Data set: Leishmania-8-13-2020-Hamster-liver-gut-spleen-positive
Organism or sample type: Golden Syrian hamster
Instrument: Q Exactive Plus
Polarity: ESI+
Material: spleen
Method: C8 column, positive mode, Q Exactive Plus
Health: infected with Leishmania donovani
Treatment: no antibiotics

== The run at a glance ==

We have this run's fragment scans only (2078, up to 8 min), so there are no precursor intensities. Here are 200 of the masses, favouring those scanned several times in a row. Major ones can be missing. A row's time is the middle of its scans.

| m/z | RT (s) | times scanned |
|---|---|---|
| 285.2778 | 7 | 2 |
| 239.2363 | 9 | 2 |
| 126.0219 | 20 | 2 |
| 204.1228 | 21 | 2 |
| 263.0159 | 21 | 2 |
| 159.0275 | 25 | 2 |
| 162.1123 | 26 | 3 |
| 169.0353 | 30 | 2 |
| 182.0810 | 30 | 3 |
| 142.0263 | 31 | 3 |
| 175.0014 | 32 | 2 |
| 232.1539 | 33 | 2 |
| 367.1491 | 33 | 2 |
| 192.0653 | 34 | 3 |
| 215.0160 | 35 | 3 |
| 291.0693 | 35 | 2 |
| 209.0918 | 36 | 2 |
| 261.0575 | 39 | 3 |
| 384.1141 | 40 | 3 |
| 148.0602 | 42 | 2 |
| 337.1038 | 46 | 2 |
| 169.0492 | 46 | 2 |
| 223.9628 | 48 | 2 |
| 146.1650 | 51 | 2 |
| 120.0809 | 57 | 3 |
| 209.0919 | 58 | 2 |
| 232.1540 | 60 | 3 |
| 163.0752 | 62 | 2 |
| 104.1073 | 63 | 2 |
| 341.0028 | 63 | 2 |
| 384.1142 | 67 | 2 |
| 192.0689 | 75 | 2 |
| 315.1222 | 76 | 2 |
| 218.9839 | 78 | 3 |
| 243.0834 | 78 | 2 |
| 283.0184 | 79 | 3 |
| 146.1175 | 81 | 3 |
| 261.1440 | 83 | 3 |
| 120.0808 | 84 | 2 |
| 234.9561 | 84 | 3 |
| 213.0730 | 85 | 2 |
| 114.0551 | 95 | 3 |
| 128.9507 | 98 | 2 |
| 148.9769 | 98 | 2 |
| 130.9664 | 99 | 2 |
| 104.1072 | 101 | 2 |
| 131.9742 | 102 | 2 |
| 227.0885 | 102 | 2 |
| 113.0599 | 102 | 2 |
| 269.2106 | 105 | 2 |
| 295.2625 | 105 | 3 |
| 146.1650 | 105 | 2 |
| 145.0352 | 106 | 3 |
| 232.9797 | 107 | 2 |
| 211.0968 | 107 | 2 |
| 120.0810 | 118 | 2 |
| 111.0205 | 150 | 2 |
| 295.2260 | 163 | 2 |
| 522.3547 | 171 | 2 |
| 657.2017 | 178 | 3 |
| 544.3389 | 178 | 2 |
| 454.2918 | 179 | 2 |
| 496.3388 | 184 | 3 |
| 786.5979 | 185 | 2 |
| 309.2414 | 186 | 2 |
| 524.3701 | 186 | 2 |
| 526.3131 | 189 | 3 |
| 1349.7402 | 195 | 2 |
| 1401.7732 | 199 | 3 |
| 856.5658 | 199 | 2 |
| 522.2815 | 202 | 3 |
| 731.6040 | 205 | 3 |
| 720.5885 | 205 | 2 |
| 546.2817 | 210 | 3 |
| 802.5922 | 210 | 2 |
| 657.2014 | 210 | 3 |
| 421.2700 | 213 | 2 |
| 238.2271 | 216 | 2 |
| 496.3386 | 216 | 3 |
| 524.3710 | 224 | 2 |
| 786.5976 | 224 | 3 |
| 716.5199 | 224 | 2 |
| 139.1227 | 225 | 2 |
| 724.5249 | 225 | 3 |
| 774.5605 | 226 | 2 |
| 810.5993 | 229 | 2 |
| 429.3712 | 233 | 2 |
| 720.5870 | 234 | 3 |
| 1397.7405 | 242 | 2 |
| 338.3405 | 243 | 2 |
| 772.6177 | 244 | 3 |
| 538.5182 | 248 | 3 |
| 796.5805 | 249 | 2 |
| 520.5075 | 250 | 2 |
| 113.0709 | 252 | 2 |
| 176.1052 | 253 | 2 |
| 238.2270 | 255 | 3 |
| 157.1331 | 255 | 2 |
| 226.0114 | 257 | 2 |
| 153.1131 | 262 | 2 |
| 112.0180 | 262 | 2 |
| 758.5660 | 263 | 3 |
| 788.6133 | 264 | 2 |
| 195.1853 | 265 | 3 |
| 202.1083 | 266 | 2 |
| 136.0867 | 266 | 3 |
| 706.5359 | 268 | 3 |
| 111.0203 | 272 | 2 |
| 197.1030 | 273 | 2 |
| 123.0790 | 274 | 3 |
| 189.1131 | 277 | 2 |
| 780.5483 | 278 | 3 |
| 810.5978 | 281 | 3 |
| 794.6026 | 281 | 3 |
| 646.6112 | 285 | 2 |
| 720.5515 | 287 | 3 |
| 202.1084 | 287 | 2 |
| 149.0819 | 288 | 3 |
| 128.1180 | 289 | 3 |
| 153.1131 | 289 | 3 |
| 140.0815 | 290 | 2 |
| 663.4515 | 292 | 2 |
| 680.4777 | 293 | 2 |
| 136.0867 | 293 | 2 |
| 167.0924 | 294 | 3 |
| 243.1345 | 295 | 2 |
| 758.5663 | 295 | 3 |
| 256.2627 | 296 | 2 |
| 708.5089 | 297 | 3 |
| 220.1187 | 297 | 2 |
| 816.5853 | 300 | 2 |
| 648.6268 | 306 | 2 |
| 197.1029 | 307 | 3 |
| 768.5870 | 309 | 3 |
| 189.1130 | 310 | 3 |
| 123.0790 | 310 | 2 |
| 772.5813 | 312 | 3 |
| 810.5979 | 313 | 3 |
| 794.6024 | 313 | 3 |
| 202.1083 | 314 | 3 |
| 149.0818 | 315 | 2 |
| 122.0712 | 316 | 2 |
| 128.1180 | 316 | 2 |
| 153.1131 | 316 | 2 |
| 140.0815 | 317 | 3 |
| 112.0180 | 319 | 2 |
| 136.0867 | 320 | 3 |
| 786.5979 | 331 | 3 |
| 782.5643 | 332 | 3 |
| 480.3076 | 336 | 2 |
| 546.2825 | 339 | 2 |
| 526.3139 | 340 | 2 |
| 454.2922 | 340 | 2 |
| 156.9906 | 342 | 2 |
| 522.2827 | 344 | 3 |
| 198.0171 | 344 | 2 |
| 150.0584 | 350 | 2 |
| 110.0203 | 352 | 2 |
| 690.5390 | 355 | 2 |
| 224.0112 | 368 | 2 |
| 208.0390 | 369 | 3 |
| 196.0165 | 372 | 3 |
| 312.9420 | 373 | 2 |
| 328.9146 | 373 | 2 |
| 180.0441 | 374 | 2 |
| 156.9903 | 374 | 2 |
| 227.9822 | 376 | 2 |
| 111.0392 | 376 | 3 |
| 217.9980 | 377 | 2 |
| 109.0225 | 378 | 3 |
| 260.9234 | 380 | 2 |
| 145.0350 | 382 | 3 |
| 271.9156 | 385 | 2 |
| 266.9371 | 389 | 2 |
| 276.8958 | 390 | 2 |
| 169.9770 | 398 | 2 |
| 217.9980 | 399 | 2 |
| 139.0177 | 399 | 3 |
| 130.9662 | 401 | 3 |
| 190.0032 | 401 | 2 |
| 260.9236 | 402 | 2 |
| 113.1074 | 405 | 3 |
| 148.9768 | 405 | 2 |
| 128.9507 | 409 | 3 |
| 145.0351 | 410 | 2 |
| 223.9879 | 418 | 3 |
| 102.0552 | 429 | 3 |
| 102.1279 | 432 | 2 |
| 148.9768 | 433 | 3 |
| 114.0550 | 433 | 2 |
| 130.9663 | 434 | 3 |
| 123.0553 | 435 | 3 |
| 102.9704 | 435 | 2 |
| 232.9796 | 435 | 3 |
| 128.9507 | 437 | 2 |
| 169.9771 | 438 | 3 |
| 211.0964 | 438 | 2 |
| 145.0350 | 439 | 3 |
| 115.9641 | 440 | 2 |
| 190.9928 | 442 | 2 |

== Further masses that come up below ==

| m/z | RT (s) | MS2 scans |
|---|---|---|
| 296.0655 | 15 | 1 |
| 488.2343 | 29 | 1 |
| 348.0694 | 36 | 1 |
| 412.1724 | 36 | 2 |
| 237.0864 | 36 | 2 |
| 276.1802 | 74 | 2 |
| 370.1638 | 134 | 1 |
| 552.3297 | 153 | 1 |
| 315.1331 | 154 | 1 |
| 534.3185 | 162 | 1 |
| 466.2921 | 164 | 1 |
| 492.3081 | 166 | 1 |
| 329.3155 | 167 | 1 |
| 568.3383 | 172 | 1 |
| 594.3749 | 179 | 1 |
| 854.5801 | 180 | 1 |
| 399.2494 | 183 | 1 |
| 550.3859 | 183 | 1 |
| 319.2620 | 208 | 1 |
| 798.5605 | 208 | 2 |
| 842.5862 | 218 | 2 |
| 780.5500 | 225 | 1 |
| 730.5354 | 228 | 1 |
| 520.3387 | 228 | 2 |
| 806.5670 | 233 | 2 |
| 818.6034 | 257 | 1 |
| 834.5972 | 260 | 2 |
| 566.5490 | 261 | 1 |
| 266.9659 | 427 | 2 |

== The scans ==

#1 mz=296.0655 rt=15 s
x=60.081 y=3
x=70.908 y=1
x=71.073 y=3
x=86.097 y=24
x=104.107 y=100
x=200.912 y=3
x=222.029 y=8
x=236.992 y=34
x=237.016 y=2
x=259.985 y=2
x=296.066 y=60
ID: C8H20NO6P, seen as [M+K]+; assigned to Glycero-3-phosphocholine, C[N+](C)(C)CCOP(=O)([O-])OCC(O)CO. Class: Glycerophospholipids.
Possible structures for C8H20NO6P [M+K]+ (probability):
Glycero-3-phosphocholine, C[N+](C)(C)CCOP(=O)([O-])OCC(O)CO, p=0.95
other, p=0.05
Assigned peaks:
86.097: C5H12N+
104.107: C5H14NO+ choline
222.029: C5H14KNO4P+ (C3H6O2 lost)
236.992: C5H11KO6P+ (C3H9N lost)
296.066: C8H20KNO6P+ (precursor)

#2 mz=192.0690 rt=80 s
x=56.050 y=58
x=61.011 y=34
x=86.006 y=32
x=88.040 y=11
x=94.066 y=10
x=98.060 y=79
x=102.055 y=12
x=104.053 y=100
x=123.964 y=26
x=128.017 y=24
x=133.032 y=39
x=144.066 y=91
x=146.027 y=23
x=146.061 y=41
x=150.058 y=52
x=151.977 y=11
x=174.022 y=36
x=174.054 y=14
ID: [M+H]+, C7H13NO3S, O=C(C)NC(CCSC)C(=O)O, N-acetyl-dl-methionine [level 2]. (Organic acids and derivatives > Carboxylic acids and derivatives).
Assigned peaks:
56.050: C3H6N+
61.011: C2H5S+
86.006: C3H4NS+
88.040: C3H6NO2+
98.060: C5H8NO+ (C2H6O2S lost)
102.055: C4H8NO2+ (C3H6OS lost)
104.053: C4H10NS+ (C3H4O3 lost)
128.017: C5H6NOS+
133.032: C5H9O2S+ (C2H5NO lost)
144.066: C6H10NO3+ (CH4S lost)
146.027: C5H8NO2S+ (C2H6O lost)
150.058: C5H12NO2S+ (C2H2O lost)

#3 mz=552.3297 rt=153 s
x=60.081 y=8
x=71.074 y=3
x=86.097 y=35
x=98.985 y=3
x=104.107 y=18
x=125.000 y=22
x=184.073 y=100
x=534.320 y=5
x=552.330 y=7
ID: A weak lead: LPC 18:2;O2, C26H50NO9P, [M+H]+.
Assigned peaks:
60.081: C3H10N+
86.097: C5H12N+
104.107: C5H14NO+
125.000: C2H6O4P+
184.073: C5H15NO4P+
534.320: C26H49NO8P+ (H2O lost)
552.330: C26H51NO9P+ (precursor)

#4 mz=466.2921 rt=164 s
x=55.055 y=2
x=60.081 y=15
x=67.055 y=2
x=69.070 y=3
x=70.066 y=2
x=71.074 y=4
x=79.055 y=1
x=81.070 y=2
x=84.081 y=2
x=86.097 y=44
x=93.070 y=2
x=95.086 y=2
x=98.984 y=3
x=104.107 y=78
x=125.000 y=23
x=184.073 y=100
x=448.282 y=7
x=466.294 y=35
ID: Level 3: LPC 14:1 | C22H44NO7P | [M+H]+. The chain is known only by its carbons and double bonds.
Assigned peaks:
60.081: C3H10N+
86.097: C5H12N+
104.107: C5H14NO+
125.000: C2H6O4P+
184.073: C5H15NO4P+
448.282: C22H43NO6P+ (H2O lost)
466.294: C22H45NO7P+ (precursor)

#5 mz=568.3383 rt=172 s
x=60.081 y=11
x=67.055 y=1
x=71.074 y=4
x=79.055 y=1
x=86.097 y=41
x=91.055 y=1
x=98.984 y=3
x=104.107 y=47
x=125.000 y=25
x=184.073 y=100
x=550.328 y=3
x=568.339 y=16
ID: lysophosphatidylcholine; LPC 22:6; C30H50NO7P; [M+H]+.
Assigned peaks:
60.081: C3H10N+
86.097: C5H12N+
104.107: C5H14NO+
125.000: C2H6O4P+
184.073: C5H15NO4P+
568.339: C30H51NO7P+ (precursor)

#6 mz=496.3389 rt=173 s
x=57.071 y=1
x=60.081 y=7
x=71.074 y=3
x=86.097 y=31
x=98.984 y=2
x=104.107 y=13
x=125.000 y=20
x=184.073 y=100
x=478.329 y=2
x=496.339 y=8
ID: Lipid: LPC 16:0 (C24H50NO7P, [M+H]+). The spectrum gives chain length, not branching or attachment site.
Assigned peaks:
60.081: C3H10N+
86.097: C5H12N+
104.107: C5H14NO+
125.000: C2H6O4P+
184.073: C5H15NO4P+
496.339: C24H51NO7P+ (precursor)

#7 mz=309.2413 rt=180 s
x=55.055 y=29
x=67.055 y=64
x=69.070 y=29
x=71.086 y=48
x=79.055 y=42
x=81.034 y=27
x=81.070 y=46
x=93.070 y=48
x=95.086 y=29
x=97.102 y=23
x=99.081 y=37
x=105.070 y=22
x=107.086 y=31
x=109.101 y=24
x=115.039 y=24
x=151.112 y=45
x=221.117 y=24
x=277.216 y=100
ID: A weak lead: FA 18:3;O methyl ester, C19H32O3, [M+H]+.
Assigned peaks:
55.055: C4H7+
67.055: C5H7+
69.070: C5H9+
71.086: C5H11+
79.055: C6H7+
81.034: C5H5O+
81.070: C6H9+
93.070: C7H9+
95.086: C7H11+
97.102: C7H13+
99.081: C6H11O+
105.070: C8H9+
107.086: C8H11+
109.101: C8H13+
115.039: C5H7O3+
151.112: C10H15O+
277.216: C18H29O2+ (CH4O lost)

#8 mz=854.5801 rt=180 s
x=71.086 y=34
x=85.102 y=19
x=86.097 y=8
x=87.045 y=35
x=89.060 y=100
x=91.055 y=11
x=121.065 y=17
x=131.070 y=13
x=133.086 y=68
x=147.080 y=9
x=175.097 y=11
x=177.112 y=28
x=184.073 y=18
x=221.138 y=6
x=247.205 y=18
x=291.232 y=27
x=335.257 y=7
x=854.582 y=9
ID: Tentatively CCCCCCCCCc1ccc(OCCOCCOCCOCCOCCOCCOCCOCCOCCOCCOCCOCCOCCOCCO)cc1 or a related isomer (C43H80O15, [M+NH4]+).
Possible structures for C43H80O15 [M+NH4]+ (probability):
CCCCCCCCCc1ccc(OCCOCCOCCOCCOCCOCCOCCOCCOCCOCCOCCOCCOCCOCCO)cc1, p=0.33
CCC(C)CCC(CC)c1ccc(OCCOCCOCCOCCOCCOCCOCCOCCOCCOCCOCCOCCOCCOCCO)cc1, p=0.06
CCCCCCC(C)(C)c1ccc(OCCOCCOCCOCCOCCOCCOCCOCCOCCOCCOCCOCCOCCOCCO)cc1, p=0.04
other, p=0.57
Assigned peaks:
71.086: C5H11+
85.102: C6H13+
87.045: C4H7O2+
89.060: C4H9O2+
91.055: C7H7+
121.065: C8H9O+
131.070: C6H11O3+
133.086: C6H13O3+
147.080: C10H11O+
175.097: C8H15O4+
177.112: C8H17O4+
221.138: C10H21O5+
247.205: C17H27O+
291.232: C19H31O2+
335.257: C21H35O3+
854.582: C43H84NO15+ (precursor)

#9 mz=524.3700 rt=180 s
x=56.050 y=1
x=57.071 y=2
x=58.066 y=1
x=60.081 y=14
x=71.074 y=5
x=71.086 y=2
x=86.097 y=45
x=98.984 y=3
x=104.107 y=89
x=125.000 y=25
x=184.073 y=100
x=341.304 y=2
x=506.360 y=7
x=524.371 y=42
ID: LPC 18:0, C26H54NO7P, [M+H]+; lysophosphatidylcholine by its class-specific fragments. Branching and the place of the chain on the backbone are not determined.
Assigned peaks:
60.081: C3H10N+
86.097: C5H12N+
104.107: C5H14NO+
125.000: C2H6O4P+
184.073: C5H15NO4P+
506.360: C26H53NO6P+ (H2O lost)
524.371: C26H55NO7P+ (precursor)

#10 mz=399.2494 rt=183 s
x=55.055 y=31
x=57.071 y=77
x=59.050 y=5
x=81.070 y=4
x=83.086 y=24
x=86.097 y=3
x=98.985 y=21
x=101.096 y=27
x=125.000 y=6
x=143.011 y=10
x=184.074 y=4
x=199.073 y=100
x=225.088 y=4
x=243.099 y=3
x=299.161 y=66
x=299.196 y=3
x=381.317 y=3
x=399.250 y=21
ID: Neutral formula C18H39O7P ([M+H]+); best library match Tri(butoxyethyl)phosphate, SMILES CCCCOCCOP(=O)(OCCOCCCC)OCCOCCCC. Regioisomers cannot be ruled out by MS2. Belongs to Organic acids and derivatives > Organic phosphoric acids and derivatives.
Assigned peaks:
55.055: C4H7+
57.071: C4H9+
59.050: C3H7O+
83.086: C6H11+
98.985: H4O4P+
101.096: C6H13O+
125.000: C2H6O4P+
143.011: C2H8O5P+
199.073: C6H16O5P+
225.088: C8H18O5P+
243.099: C8H20O6P+
299.161: C12H28O6P+
399.250: C18H40O7P+ (precursor)

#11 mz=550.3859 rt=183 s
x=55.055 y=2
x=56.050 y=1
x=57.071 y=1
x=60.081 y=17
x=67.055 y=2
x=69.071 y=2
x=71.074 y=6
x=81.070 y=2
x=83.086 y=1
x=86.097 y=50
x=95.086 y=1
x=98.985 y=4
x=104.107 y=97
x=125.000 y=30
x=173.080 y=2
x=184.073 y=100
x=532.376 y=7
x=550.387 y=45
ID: lysophosphatidylcholine; LPC 20:1; C28H56NO7P; [M+H]+.
Assigned peaks:
60.081: C3H10N+
86.097: C5H12N+
98.985: H4O4P+
104.107: C5H14NO+
125.000: C2H6O4P+
184.073: C5H15NO4P+
532.376: C28H55NO6P+ (H2O lost)
550.387: C28H57NO7P+ (precursor)

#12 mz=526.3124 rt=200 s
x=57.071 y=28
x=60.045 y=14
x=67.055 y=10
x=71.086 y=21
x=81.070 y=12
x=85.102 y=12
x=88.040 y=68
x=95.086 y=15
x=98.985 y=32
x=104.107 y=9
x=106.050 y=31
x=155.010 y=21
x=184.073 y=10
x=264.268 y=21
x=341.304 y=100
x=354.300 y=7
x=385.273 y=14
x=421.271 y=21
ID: [M+H]+ of LPS 18:0, C24H48NO9P.
Assigned peaks:
57.071: C4H9+
60.045: C2H6NO+
67.055: C5H7+
71.086: C5H11+
81.070: C6H9+
85.102: C6H13+
88.040: C3H6NO2+
95.086: C7H11+
98.985: H4O4P+
104.107: C5H14NO+
106.050: C3H8NO3+
155.010: C3H8O5P+
184.073: C5H15NO4P+
264.268: C18H34N+
341.304: C21H41O3+
354.300: C21H40NO3+
385.273: C18H42O6P+
421.271: C21H42O6P+

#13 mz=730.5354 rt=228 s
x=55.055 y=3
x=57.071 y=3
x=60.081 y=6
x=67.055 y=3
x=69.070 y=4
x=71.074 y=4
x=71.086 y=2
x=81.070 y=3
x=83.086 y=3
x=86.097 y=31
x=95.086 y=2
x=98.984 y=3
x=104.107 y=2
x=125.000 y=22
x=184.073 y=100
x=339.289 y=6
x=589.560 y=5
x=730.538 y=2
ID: phosphatidylcholine; PC 32:2; C40H76NO8P; [M+H]+.
Assigned peaks:
60.081: C3H10N+
86.097: C5H12N+
125.000: C2H6O4P+
184.073: C5H15NO4P+
339.289: C21H39O3+
730.538: C40H77NO8P+ (precursor)

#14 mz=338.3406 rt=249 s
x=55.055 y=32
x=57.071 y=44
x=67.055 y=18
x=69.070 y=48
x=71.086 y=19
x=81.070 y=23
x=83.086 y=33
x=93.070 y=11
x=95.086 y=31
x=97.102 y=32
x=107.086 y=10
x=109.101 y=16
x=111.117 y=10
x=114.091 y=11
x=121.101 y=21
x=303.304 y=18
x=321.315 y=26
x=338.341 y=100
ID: C22H43NO, seen as [M+H]+: FA 22:1 amide. The chain is known only by its carbons and double bonds. Belongs to fatty acid amide.
Assigned peaks:
55.055: C4H7+
57.071: C4H9+
67.055: C5H7+
69.070: C5H9+
71.086: C5H11+
81.070: C6H9+
83.086: C6H11+
93.070: C7H9+
95.086: C7H11+
97.102: C7H13+
107.086: C8H11+
109.101: C8H13+
111.117: C8H15+
114.091: C6H12NO+
121.101: C9H13+
303.304: C22H39+ (H2O + NH3 lost)
321.315: C22H41O+ (NH3 lost)
338.341: C22H44NO+ (precursor)

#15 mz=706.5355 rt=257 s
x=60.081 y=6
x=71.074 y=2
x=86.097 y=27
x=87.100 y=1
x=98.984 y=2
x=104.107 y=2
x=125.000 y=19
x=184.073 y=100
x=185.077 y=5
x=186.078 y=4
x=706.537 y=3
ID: PC 30:0, C38H76NO8P, [M+H]+; phosphatidylcholine by its class-specific fragments. Sum composition; the individual chains are not resolved.
Assigned peaks:
60.081: C3H10N+
86.097: C5H12N+
125.000: C2H6O4P+
184.073: C5H15NO4P+
706.537: C38H77NO8P+ (precursor)

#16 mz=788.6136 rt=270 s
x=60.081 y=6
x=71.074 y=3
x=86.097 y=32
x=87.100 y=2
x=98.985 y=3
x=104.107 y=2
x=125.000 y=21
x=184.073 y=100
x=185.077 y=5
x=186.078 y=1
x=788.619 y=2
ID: PC 36:1, C44H86NO8P, [M+H]+; phosphatidylcholine by its class-specific fragments. Only the total of carbons and double bonds is known.
Assigned peaks:
60.081: C3H10N+
86.097: C5H12N+
125.000: C2H6O4P+
184.073: C5H15NO4P+
788.619: C44H87NO8P+ (precursor)

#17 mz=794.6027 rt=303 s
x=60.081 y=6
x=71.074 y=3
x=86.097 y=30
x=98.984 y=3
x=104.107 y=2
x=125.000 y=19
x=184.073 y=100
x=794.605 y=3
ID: [M+H]+ of PC O-38:5, C46H84NO7P (rule-based lipid annotation). Only the total of carbons and double bonds is known.
Assigned peaks:
60.081: C3H10N+
86.097: C5H12N+
125.000: C2H6O4P+
184.073: C5H15NO4P+
794.605: C46H85NO7P+ (precursor)

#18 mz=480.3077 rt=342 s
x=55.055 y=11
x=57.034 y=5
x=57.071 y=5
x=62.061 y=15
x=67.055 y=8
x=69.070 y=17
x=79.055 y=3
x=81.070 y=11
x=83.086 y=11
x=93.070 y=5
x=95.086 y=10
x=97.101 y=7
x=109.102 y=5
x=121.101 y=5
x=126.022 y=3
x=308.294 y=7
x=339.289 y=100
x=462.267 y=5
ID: Level 3: LPE 18:1 | C23H46NO7P | [M+H]+. Double-bond position and branching are not determined.
Assigned peaks:
55.055: C4H7+
57.034: C3H5O+
57.071: C4H9+
62.061: C2H8NO+
67.055: C5H7+
69.070: C5H9+
81.070: C6H9+
83.086: C6H11+
93.070: C7H9+
95.086: C7H11+
97.101: C7H13+
109.102: C8H13+
121.101: C9H13+
308.294: C20H38NO+
339.289: C21H39O3+

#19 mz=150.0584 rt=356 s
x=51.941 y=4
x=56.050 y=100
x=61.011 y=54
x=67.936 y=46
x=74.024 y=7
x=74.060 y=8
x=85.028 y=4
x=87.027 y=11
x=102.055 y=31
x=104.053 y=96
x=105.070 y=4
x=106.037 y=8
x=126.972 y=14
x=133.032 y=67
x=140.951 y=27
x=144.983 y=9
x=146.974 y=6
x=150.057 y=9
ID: Level 2: Methionine | C5H11NO2S | [M+H]+ | CSCCC(N)C(=O)O. Compound class: Organic acids and derivatives / Carboxylic acids and derivatives.
Assigned peaks:
56.050: C3H6N+ (C2H6O2S lost)
61.011: C2H5S+ (C3H7NO2 lost)
74.024: C2H4NO2+ (C3H8S lost)
74.060: C3H8NO+ (C2H4OS lost)
85.028: C4H5O2+
87.027: C4H7S+ (CH5NO2 lost)
102.055: C4H8NO2+ (CH4S lost)
104.053: C4H10NS+ (CH2O2 lost)
133.032: C5H9O2S+ (NH3 lost)

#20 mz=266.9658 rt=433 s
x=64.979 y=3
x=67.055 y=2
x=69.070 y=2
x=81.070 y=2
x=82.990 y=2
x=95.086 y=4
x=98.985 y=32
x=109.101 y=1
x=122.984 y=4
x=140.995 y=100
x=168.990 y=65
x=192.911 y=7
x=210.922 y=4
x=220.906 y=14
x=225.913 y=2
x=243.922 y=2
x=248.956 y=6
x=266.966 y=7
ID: Tentatively 2,3-Bisphosphoglyceric acid, O=C(O)C(COP(=O)(O)O)OP(=O)(O)O or a related isomer (C3H8O10P2, [M+H]+). Class: Organic phosphonic acids and derivatives.
Possible structures for C3H8O10P2 [M+H]+ (probability):
2,3-Bisphosphoglyceric acid, O=C(O)C(COP(=O)(O)O)OP(=O)(O)O, p=0.39
1,3-Bisphosphoglyceric acid, O=C(OP(=O)(O)O)C(O)COP(=O)(O)O, p=0.09
(1,2-dihydroxy-3-oxo-3-phosphonooxypropyl)phosphonic acid, O=C(OP(=O)(O)O)C(O)C(O)P(=O)(O)O, p=0.03
other, p=0.49
Assigned peaks:
98.985: H4O4P+
140.995: C2H6O5P+
168.990: C3H6O6P+ (H3PO4 lost)
248.956: C3H7O9P2+ (H2O lost)
266.966: C3H9O10P2+ (precursor)

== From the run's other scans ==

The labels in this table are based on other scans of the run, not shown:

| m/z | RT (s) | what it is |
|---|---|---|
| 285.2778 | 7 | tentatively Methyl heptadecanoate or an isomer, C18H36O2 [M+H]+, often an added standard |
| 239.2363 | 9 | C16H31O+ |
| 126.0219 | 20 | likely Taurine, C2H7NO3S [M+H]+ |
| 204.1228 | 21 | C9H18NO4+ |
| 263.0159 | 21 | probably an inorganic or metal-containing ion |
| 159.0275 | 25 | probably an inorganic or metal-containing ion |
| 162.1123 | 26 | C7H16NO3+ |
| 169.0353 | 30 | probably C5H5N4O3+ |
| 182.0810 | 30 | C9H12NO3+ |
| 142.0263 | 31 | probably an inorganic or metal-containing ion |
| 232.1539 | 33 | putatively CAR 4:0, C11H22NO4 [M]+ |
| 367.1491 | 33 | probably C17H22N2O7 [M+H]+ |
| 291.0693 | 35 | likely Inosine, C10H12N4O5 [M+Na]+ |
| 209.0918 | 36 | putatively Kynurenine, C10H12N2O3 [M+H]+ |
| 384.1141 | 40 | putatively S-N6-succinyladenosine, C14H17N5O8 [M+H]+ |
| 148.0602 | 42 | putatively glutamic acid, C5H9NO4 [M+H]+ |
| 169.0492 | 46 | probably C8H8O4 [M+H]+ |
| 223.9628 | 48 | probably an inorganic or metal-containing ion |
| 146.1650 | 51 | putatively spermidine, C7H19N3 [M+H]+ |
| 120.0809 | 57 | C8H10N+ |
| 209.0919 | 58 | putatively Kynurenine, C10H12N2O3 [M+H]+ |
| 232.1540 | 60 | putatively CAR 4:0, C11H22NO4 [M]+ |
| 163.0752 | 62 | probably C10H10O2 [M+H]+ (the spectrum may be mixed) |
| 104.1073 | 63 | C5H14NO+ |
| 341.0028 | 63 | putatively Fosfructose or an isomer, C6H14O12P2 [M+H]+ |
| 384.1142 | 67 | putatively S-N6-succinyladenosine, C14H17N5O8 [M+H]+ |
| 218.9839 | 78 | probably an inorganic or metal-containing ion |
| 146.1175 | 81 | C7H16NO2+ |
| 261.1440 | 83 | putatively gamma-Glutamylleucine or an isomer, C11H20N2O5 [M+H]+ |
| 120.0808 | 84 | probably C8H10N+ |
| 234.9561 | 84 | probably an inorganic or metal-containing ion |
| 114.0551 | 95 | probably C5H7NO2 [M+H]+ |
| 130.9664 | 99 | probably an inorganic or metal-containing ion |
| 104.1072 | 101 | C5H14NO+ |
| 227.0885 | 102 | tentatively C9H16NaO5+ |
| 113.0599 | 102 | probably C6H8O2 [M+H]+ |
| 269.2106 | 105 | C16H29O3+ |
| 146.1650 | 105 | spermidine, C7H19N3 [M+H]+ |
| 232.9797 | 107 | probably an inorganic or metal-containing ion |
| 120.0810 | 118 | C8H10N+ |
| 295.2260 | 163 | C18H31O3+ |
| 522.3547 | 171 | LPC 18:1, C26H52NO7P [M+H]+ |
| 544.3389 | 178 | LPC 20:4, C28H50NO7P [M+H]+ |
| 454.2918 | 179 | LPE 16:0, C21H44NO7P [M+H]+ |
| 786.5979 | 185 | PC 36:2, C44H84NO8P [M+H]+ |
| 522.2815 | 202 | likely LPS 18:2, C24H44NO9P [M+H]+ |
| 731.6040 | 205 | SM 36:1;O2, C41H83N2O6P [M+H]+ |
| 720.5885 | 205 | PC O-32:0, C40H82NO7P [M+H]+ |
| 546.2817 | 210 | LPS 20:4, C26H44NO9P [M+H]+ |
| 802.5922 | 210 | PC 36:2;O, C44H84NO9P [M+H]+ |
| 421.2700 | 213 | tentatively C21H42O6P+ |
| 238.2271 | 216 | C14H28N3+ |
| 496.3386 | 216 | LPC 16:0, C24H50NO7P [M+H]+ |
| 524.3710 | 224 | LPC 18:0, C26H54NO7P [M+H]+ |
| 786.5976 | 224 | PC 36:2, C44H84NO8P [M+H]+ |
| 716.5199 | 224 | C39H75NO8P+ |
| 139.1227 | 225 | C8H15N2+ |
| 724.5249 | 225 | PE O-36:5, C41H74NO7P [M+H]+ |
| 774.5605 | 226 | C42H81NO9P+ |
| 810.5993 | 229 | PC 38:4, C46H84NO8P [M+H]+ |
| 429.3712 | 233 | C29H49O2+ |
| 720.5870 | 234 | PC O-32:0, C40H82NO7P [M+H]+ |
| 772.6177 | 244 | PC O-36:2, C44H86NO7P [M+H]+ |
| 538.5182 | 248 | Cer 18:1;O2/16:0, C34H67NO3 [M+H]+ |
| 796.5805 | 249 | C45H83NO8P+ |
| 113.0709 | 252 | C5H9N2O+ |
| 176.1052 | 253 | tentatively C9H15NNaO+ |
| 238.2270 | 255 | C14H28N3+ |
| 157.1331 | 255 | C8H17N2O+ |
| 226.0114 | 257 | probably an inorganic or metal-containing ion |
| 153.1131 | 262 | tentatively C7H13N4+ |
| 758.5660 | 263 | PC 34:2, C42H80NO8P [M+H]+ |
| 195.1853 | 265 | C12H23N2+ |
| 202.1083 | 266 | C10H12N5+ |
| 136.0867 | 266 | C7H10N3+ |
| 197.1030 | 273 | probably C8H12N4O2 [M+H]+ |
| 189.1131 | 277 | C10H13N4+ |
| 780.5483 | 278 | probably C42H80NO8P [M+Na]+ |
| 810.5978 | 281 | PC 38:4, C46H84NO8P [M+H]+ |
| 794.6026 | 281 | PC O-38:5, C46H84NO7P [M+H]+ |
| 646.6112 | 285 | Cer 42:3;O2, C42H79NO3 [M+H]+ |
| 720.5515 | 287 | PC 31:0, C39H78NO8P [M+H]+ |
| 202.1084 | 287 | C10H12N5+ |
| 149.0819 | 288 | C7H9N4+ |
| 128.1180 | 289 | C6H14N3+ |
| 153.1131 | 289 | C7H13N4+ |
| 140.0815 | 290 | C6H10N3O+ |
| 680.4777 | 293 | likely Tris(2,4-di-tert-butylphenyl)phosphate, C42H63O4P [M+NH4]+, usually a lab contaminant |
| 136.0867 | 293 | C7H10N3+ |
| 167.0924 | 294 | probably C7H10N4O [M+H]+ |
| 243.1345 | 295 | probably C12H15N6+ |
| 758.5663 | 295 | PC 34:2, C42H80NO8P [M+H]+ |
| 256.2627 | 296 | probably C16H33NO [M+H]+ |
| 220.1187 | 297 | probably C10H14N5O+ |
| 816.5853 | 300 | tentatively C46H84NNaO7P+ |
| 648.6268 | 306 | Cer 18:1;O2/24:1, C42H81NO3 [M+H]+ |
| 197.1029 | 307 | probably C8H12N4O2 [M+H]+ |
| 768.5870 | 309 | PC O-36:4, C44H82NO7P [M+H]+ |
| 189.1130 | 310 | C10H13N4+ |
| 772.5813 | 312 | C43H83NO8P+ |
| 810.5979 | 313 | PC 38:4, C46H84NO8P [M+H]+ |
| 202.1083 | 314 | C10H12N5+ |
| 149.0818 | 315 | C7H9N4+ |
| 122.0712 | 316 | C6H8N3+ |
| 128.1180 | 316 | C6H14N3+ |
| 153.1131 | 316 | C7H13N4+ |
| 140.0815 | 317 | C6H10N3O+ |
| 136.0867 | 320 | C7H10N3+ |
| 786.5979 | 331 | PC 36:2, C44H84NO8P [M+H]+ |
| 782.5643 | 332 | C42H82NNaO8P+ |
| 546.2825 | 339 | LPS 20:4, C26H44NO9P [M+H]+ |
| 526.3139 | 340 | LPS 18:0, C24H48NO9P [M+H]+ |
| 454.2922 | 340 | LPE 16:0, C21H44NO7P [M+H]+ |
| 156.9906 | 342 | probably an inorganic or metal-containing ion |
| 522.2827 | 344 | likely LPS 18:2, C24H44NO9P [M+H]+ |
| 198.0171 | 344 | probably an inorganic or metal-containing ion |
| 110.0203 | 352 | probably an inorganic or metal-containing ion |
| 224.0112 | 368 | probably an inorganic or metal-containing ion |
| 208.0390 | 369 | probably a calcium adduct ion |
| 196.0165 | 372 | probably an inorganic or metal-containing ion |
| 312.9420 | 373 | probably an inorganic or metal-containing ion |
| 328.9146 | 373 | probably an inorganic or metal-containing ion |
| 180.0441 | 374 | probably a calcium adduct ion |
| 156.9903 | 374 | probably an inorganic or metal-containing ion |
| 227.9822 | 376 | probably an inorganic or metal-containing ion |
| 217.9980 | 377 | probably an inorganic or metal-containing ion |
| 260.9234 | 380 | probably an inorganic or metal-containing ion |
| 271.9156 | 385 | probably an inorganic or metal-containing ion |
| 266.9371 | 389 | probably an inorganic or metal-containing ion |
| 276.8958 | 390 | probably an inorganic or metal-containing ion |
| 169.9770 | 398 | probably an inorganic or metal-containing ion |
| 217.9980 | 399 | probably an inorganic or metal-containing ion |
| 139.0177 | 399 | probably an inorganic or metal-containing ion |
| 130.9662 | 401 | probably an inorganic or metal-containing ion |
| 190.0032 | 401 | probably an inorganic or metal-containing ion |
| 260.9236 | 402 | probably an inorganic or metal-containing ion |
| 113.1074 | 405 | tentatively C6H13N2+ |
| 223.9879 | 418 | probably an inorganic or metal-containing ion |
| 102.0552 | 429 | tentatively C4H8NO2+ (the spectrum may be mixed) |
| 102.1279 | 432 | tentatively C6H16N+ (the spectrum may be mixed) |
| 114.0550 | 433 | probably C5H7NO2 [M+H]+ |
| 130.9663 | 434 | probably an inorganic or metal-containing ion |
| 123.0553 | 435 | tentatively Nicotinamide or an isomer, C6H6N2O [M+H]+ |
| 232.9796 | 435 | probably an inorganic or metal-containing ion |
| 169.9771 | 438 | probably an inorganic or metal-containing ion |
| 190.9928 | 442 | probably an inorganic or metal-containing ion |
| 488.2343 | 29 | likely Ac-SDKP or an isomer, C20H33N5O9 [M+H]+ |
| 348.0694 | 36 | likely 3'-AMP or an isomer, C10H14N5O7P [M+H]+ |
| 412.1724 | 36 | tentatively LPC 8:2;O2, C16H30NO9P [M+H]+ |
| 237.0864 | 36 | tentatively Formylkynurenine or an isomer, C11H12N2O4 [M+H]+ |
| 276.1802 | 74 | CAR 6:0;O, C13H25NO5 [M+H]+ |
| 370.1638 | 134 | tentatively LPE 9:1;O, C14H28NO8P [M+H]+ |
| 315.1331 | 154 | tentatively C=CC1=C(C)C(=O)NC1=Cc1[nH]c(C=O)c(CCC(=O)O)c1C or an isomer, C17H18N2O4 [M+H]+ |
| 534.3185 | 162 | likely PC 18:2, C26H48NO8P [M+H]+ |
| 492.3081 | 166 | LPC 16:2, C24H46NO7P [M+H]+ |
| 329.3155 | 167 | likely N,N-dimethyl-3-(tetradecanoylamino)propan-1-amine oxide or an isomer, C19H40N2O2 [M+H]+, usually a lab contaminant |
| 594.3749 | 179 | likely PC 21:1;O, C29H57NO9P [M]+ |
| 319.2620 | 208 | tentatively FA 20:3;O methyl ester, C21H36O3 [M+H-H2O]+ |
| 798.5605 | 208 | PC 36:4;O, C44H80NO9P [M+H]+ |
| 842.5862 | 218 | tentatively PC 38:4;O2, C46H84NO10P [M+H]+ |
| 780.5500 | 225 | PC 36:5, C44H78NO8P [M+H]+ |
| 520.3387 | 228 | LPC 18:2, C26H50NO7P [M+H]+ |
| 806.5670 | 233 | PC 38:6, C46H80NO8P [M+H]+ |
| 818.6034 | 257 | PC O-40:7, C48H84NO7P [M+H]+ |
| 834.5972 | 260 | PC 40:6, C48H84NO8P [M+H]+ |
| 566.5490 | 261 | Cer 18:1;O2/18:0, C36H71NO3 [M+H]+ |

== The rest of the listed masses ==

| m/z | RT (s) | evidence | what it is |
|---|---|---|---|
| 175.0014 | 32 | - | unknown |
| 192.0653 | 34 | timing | probably [M+H-NH3]+ of the molecule that gives 209.0918 (putatively Kynurenine) |
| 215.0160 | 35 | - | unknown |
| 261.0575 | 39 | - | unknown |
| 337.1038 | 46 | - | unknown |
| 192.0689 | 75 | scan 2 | putatively N-acetyl-dl-methionine, C7H13NO3S [M+H]+ |
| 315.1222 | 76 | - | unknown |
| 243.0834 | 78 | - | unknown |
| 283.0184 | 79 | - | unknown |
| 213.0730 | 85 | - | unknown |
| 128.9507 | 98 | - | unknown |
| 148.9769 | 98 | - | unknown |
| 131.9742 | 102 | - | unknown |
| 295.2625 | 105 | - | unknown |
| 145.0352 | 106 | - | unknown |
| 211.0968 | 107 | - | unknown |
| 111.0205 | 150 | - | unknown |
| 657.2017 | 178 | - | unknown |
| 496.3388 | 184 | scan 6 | LPC 16:0, C24H50NO7P [M+H]+ |
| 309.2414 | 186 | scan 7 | tentatively FA 18:3;O methyl ester, C19H32O3 [M+H]+ |
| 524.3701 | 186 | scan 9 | LPC 18:0, C26H54NO7P [M+H]+ |
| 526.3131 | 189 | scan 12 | LPS 18:0, C24H48NO9P [M+H]+ |
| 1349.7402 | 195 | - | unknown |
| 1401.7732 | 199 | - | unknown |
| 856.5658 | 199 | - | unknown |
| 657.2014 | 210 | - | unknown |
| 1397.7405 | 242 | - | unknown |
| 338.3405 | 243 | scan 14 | putatively FA 22:1 amide, C22H43NO [M+H]+, usually a lab contaminant |
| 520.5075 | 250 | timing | probably [M+H-H2O]+ of the molecule that gives 538.5182 (Cer 18:1;O2/16:0) |
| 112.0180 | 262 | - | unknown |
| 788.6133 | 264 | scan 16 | PC 36:1, C44H86NO8P [M+H]+ |
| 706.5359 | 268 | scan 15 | PC 30:0, C38H76NO8P [M+H]+ |
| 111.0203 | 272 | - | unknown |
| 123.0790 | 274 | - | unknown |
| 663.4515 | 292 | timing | probably [M+H]+ of the molecule that gives 680.4777 (likely Tris(2,4-di-tert-butylphenyl)phosphate), usually a lab contaminant |
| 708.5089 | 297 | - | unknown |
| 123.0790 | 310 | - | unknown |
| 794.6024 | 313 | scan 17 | PC O-38:5, C46H84NO7P [M+H]+ |
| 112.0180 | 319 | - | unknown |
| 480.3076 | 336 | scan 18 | LPE 18:1, C23H46NO7P [M+H]+ |
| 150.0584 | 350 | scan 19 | putatively Methionine, C5H11NO2S [M+H]+ |
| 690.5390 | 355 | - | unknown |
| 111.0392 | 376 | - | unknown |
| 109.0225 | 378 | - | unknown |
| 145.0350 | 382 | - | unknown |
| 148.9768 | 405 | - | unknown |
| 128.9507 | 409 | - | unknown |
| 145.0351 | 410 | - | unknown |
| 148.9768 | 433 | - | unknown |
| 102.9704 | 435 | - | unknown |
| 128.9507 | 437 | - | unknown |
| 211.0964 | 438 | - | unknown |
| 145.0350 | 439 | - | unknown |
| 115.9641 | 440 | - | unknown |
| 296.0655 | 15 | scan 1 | Glycero-3-phosphocholine, C8H20NO6P [M+K]+ |
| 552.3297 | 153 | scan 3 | tentatively LPC 18:2;O2, C26H50NO9P [M+H]+ |
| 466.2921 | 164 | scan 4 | LPC 14:1, C22H44NO7P [M+H]+ |
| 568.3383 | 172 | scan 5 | LPC 22:6, C30H50NO7P [M+H]+ |
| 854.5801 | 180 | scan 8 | tentatively CCCCCCCCCc1ccc(OCCOCCOCCOCCOCCOCCOCCOCCOCCOCCOCCOCCOCCOCCO)cc1 or an isomer, C43H80O15 [M+NH4]+, usually a lab contaminant |
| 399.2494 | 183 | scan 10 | putatively Tri(butoxyethyl)phosphate, C18H39O7P [M+H]+, usually a lab contaminant |
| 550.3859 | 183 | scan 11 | LPC 20:1, C28H56NO7P [M+H]+ |
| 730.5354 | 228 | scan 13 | PC 32:2, C40H76NO8P [M+H]+ |
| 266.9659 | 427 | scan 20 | tentatively 2,3-Bisphosphoglyceric acid or an isomer, C3H8O10P2 [M+H]+ |

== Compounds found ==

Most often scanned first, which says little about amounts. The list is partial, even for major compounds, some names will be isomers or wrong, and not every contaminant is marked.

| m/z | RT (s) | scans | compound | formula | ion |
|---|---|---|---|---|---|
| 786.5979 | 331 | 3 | PC 36:2 | C44H84NO8P | [M+H]+ |
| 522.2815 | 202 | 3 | likely LPS 18:2 | C24H44NO9P | [M+H]+ |
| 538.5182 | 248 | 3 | Cer 18:1;O2/16:0 | C34H67NO3 | [M+H]+ |
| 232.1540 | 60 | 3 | putatively CAR 4:0 | C11H22NO4 | [M]+ |
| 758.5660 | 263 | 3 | PC 34:2 | C42H80NO8P | [M+H]+ |
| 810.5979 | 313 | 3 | PC 38:4 | C46H84NO8P | [M+H]+ |
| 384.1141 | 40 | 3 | putatively S-N6-succinyladenosine | C14H17N5O8 | [M+H]+ |
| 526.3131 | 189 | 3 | LPS 18:0 | C24H48NO9P | [M+H]+ |
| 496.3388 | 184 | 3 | LPC 16:0 | C24H50NO7P | [M+H]+ |
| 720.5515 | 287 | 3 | PC 31:0 | C39H78NO8P | [M+H]+ |
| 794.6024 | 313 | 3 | PC O-38:5 | C46H84NO7P | [M+H]+ |
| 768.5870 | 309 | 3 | PC O-36:4 | C44H82NO7P | [M+H]+ |
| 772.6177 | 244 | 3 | PC O-36:2 | C44H86NO7P | [M+H]+ |
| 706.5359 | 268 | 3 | PC 30:0 | C38H76NO8P | [M+H]+ |
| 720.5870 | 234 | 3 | PC O-32:0 | C40H82NO7P | [M+H]+ |
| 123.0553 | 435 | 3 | tentatively Nicotinamide or an isomer | C6H6N2O | [M+H]+ |
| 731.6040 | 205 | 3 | SM 36:1;O2 | C41H83N2O6P | [M+H]+ |
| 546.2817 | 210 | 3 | LPS 20:4 | C26H44NO9P | [M+H]+ |
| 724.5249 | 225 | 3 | PE O-36:5 | C41H74NO7P | [M+H]+ |
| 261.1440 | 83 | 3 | putatively gamma-Glutamylleucine or an isomer | C11H20N2O5 | [M+H]+ |
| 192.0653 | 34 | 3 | putatively Kynurenine | C10H12N2O3 | probably [M+H-NH3]+ |
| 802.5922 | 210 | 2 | PC 36:2;O | C44H84NO9P | [M+H]+ |
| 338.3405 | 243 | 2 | putatively FA 22:1 amide, usually a lab contaminant | C22H43NO | [M+H]+ |
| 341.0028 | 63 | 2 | putatively Fosfructose or an isomer | C6H14O12P2 | [M+H]+ |
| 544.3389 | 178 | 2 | LPC 20:4 | C28H50NO7P | [M+H]+ |
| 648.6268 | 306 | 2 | Cer 18:1;O2/24:1 | C42H81NO3 | [M+H]+ |
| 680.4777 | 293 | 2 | likely Tris(2,4-di-tert-butylphenyl)phosphate, usually a lab contaminant | C42H63O4P | [M+NH4]+ |
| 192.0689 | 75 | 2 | putatively N-acetyl-dl-methionine | C7H13NO3S | [M+H]+ |
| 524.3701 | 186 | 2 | LPC 18:0 | C26H54NO7P | [M+H]+ |
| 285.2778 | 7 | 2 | tentatively Methyl heptadecanoate or an isomer, often an added standard | C18H36O2 | [M+H]+ |
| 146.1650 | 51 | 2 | putatively spermidine | C7H19N3 | [M+H]+ |
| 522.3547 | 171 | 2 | LPC 18:1 | C26H52NO7P | [M+H]+ |
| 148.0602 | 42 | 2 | putatively glutamic acid | C5H9NO4 | [M+H]+ |
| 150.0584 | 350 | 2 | putatively Methionine | C5H11NO2S | [M+H]+ |
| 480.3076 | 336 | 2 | LPE 18:1 | C23H46NO7P | [M+H]+ |
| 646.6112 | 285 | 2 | Cer 42:3;O2 | C42H79NO3 | [M+H]+ |
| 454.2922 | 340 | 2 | LPE 16:0 | C21H44NO7P | [M+H]+ |
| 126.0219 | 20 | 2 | likely Taurine | C2H7NO3S | [M+H]+ |
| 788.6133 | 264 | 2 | PC 36:1 | C44H86NO8P | [M+H]+ |
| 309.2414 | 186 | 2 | tentatively FA 18:3;O methyl ester | C19H32O3 | [M+H]+ |
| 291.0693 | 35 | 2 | likely Inosine | C10H12N4O5 | [M+Na]+ |
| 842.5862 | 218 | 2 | tentatively PC 38:4;O2 | C46H84NO10P | [M+H]+ |
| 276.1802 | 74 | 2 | CAR 6:0;O | C13H25NO5 | [M+H]+ |
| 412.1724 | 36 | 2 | tentatively LPC 8:2;O2 | C16H30NO9P | [M+H]+ |
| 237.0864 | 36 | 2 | tentatively Formylkynurenine or an isomer | C11H12N2O4 | [M+H]+ |
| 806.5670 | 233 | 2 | PC 38:6 | C46H80NO8P | [M+H]+ |
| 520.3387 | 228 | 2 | LPC 18:2 | C26H50NO7P | [M+H]+ |
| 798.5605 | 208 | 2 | PC 36:4;O | C44H80NO9P | [M+H]+ |
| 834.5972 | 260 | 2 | PC 40:6 | C48H84NO8P | [M+H]+ |
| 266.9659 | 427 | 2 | tentatively 2,3-Bisphosphoglyceric acid or an isomer | C3H8O10P2 | [M+H]+ |
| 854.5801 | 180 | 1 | tentatively CCCCCCCCCc1ccc(OCCOCCOCCOCCOCCOCCOCCOCCOCCOCCOCCOCCOCCOCCO)cc1 or an isomer, usually a lab contaminant | C43H80O15 | [M+NH4]+ |
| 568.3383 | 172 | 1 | LPC 22:6 | C30H50NO7P | [M+H]+ |
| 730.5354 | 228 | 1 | PC 32:2 | C40H76NO8P | [M+H]+ |
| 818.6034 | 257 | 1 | PC O-40:7 | C48H84NO7P | [M+H]+ |
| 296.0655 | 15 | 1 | Glycero-3-phosphocholine | C8H20NO6P | [M+K]+ |
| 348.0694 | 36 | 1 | likely 3'-AMP or an isomer | C10H14N5O7P | [M+H]+ |
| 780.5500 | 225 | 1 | PC 36:5 | C44H78NO8P | [M+H]+ |
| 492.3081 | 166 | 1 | LPC 16:2 | C24H46NO7P | [M+H]+ |
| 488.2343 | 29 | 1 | likely Ac-SDKP or an isomer | C20H33N5O9 | [M+H]+ |
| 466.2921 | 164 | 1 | LPC 14:1 | C22H44NO7P | [M+H]+ |
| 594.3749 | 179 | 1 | likely PC 21:1;O | C29H57NO9P | [M]+ |
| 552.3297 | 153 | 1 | tentatively LPC 18:2;O2 | C26H50NO9P | [M+H]+ |
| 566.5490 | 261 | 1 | Cer 18:1;O2/18:0 | C36H71NO3 | [M+H]+ |
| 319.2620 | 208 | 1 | tentatively FA 20:3;O methyl ester | C21H36O3 | [M+H-H2O]+ |
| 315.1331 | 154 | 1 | tentatively C=CC1=C(C)C(=O)NC1=Cc1[nH]c(C=O)c(CCC(=O)O)c1C or an isomer | C17H18N2O4 | [M+H]+ |
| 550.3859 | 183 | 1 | LPC 20:1 | C28H56NO7P | [M+H]+ |
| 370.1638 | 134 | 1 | tentatively LPE 9:1;O | C14H28NO8P | [M+H]+ |
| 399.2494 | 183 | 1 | putatively Tri(butoxyethyl)phosphate, usually a lab contaminant | C18H39O7P | [M+H]+ |
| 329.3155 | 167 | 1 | likely N,N-dimethyl-3-(tetradecanoylamino)propan-1-amine oxide or an isomer, usually a lab contaminant | C19H40N2O2 | [M+H]+ |
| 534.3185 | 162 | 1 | likely PC 18:2 | C26H48NO8P | [M+H]+ |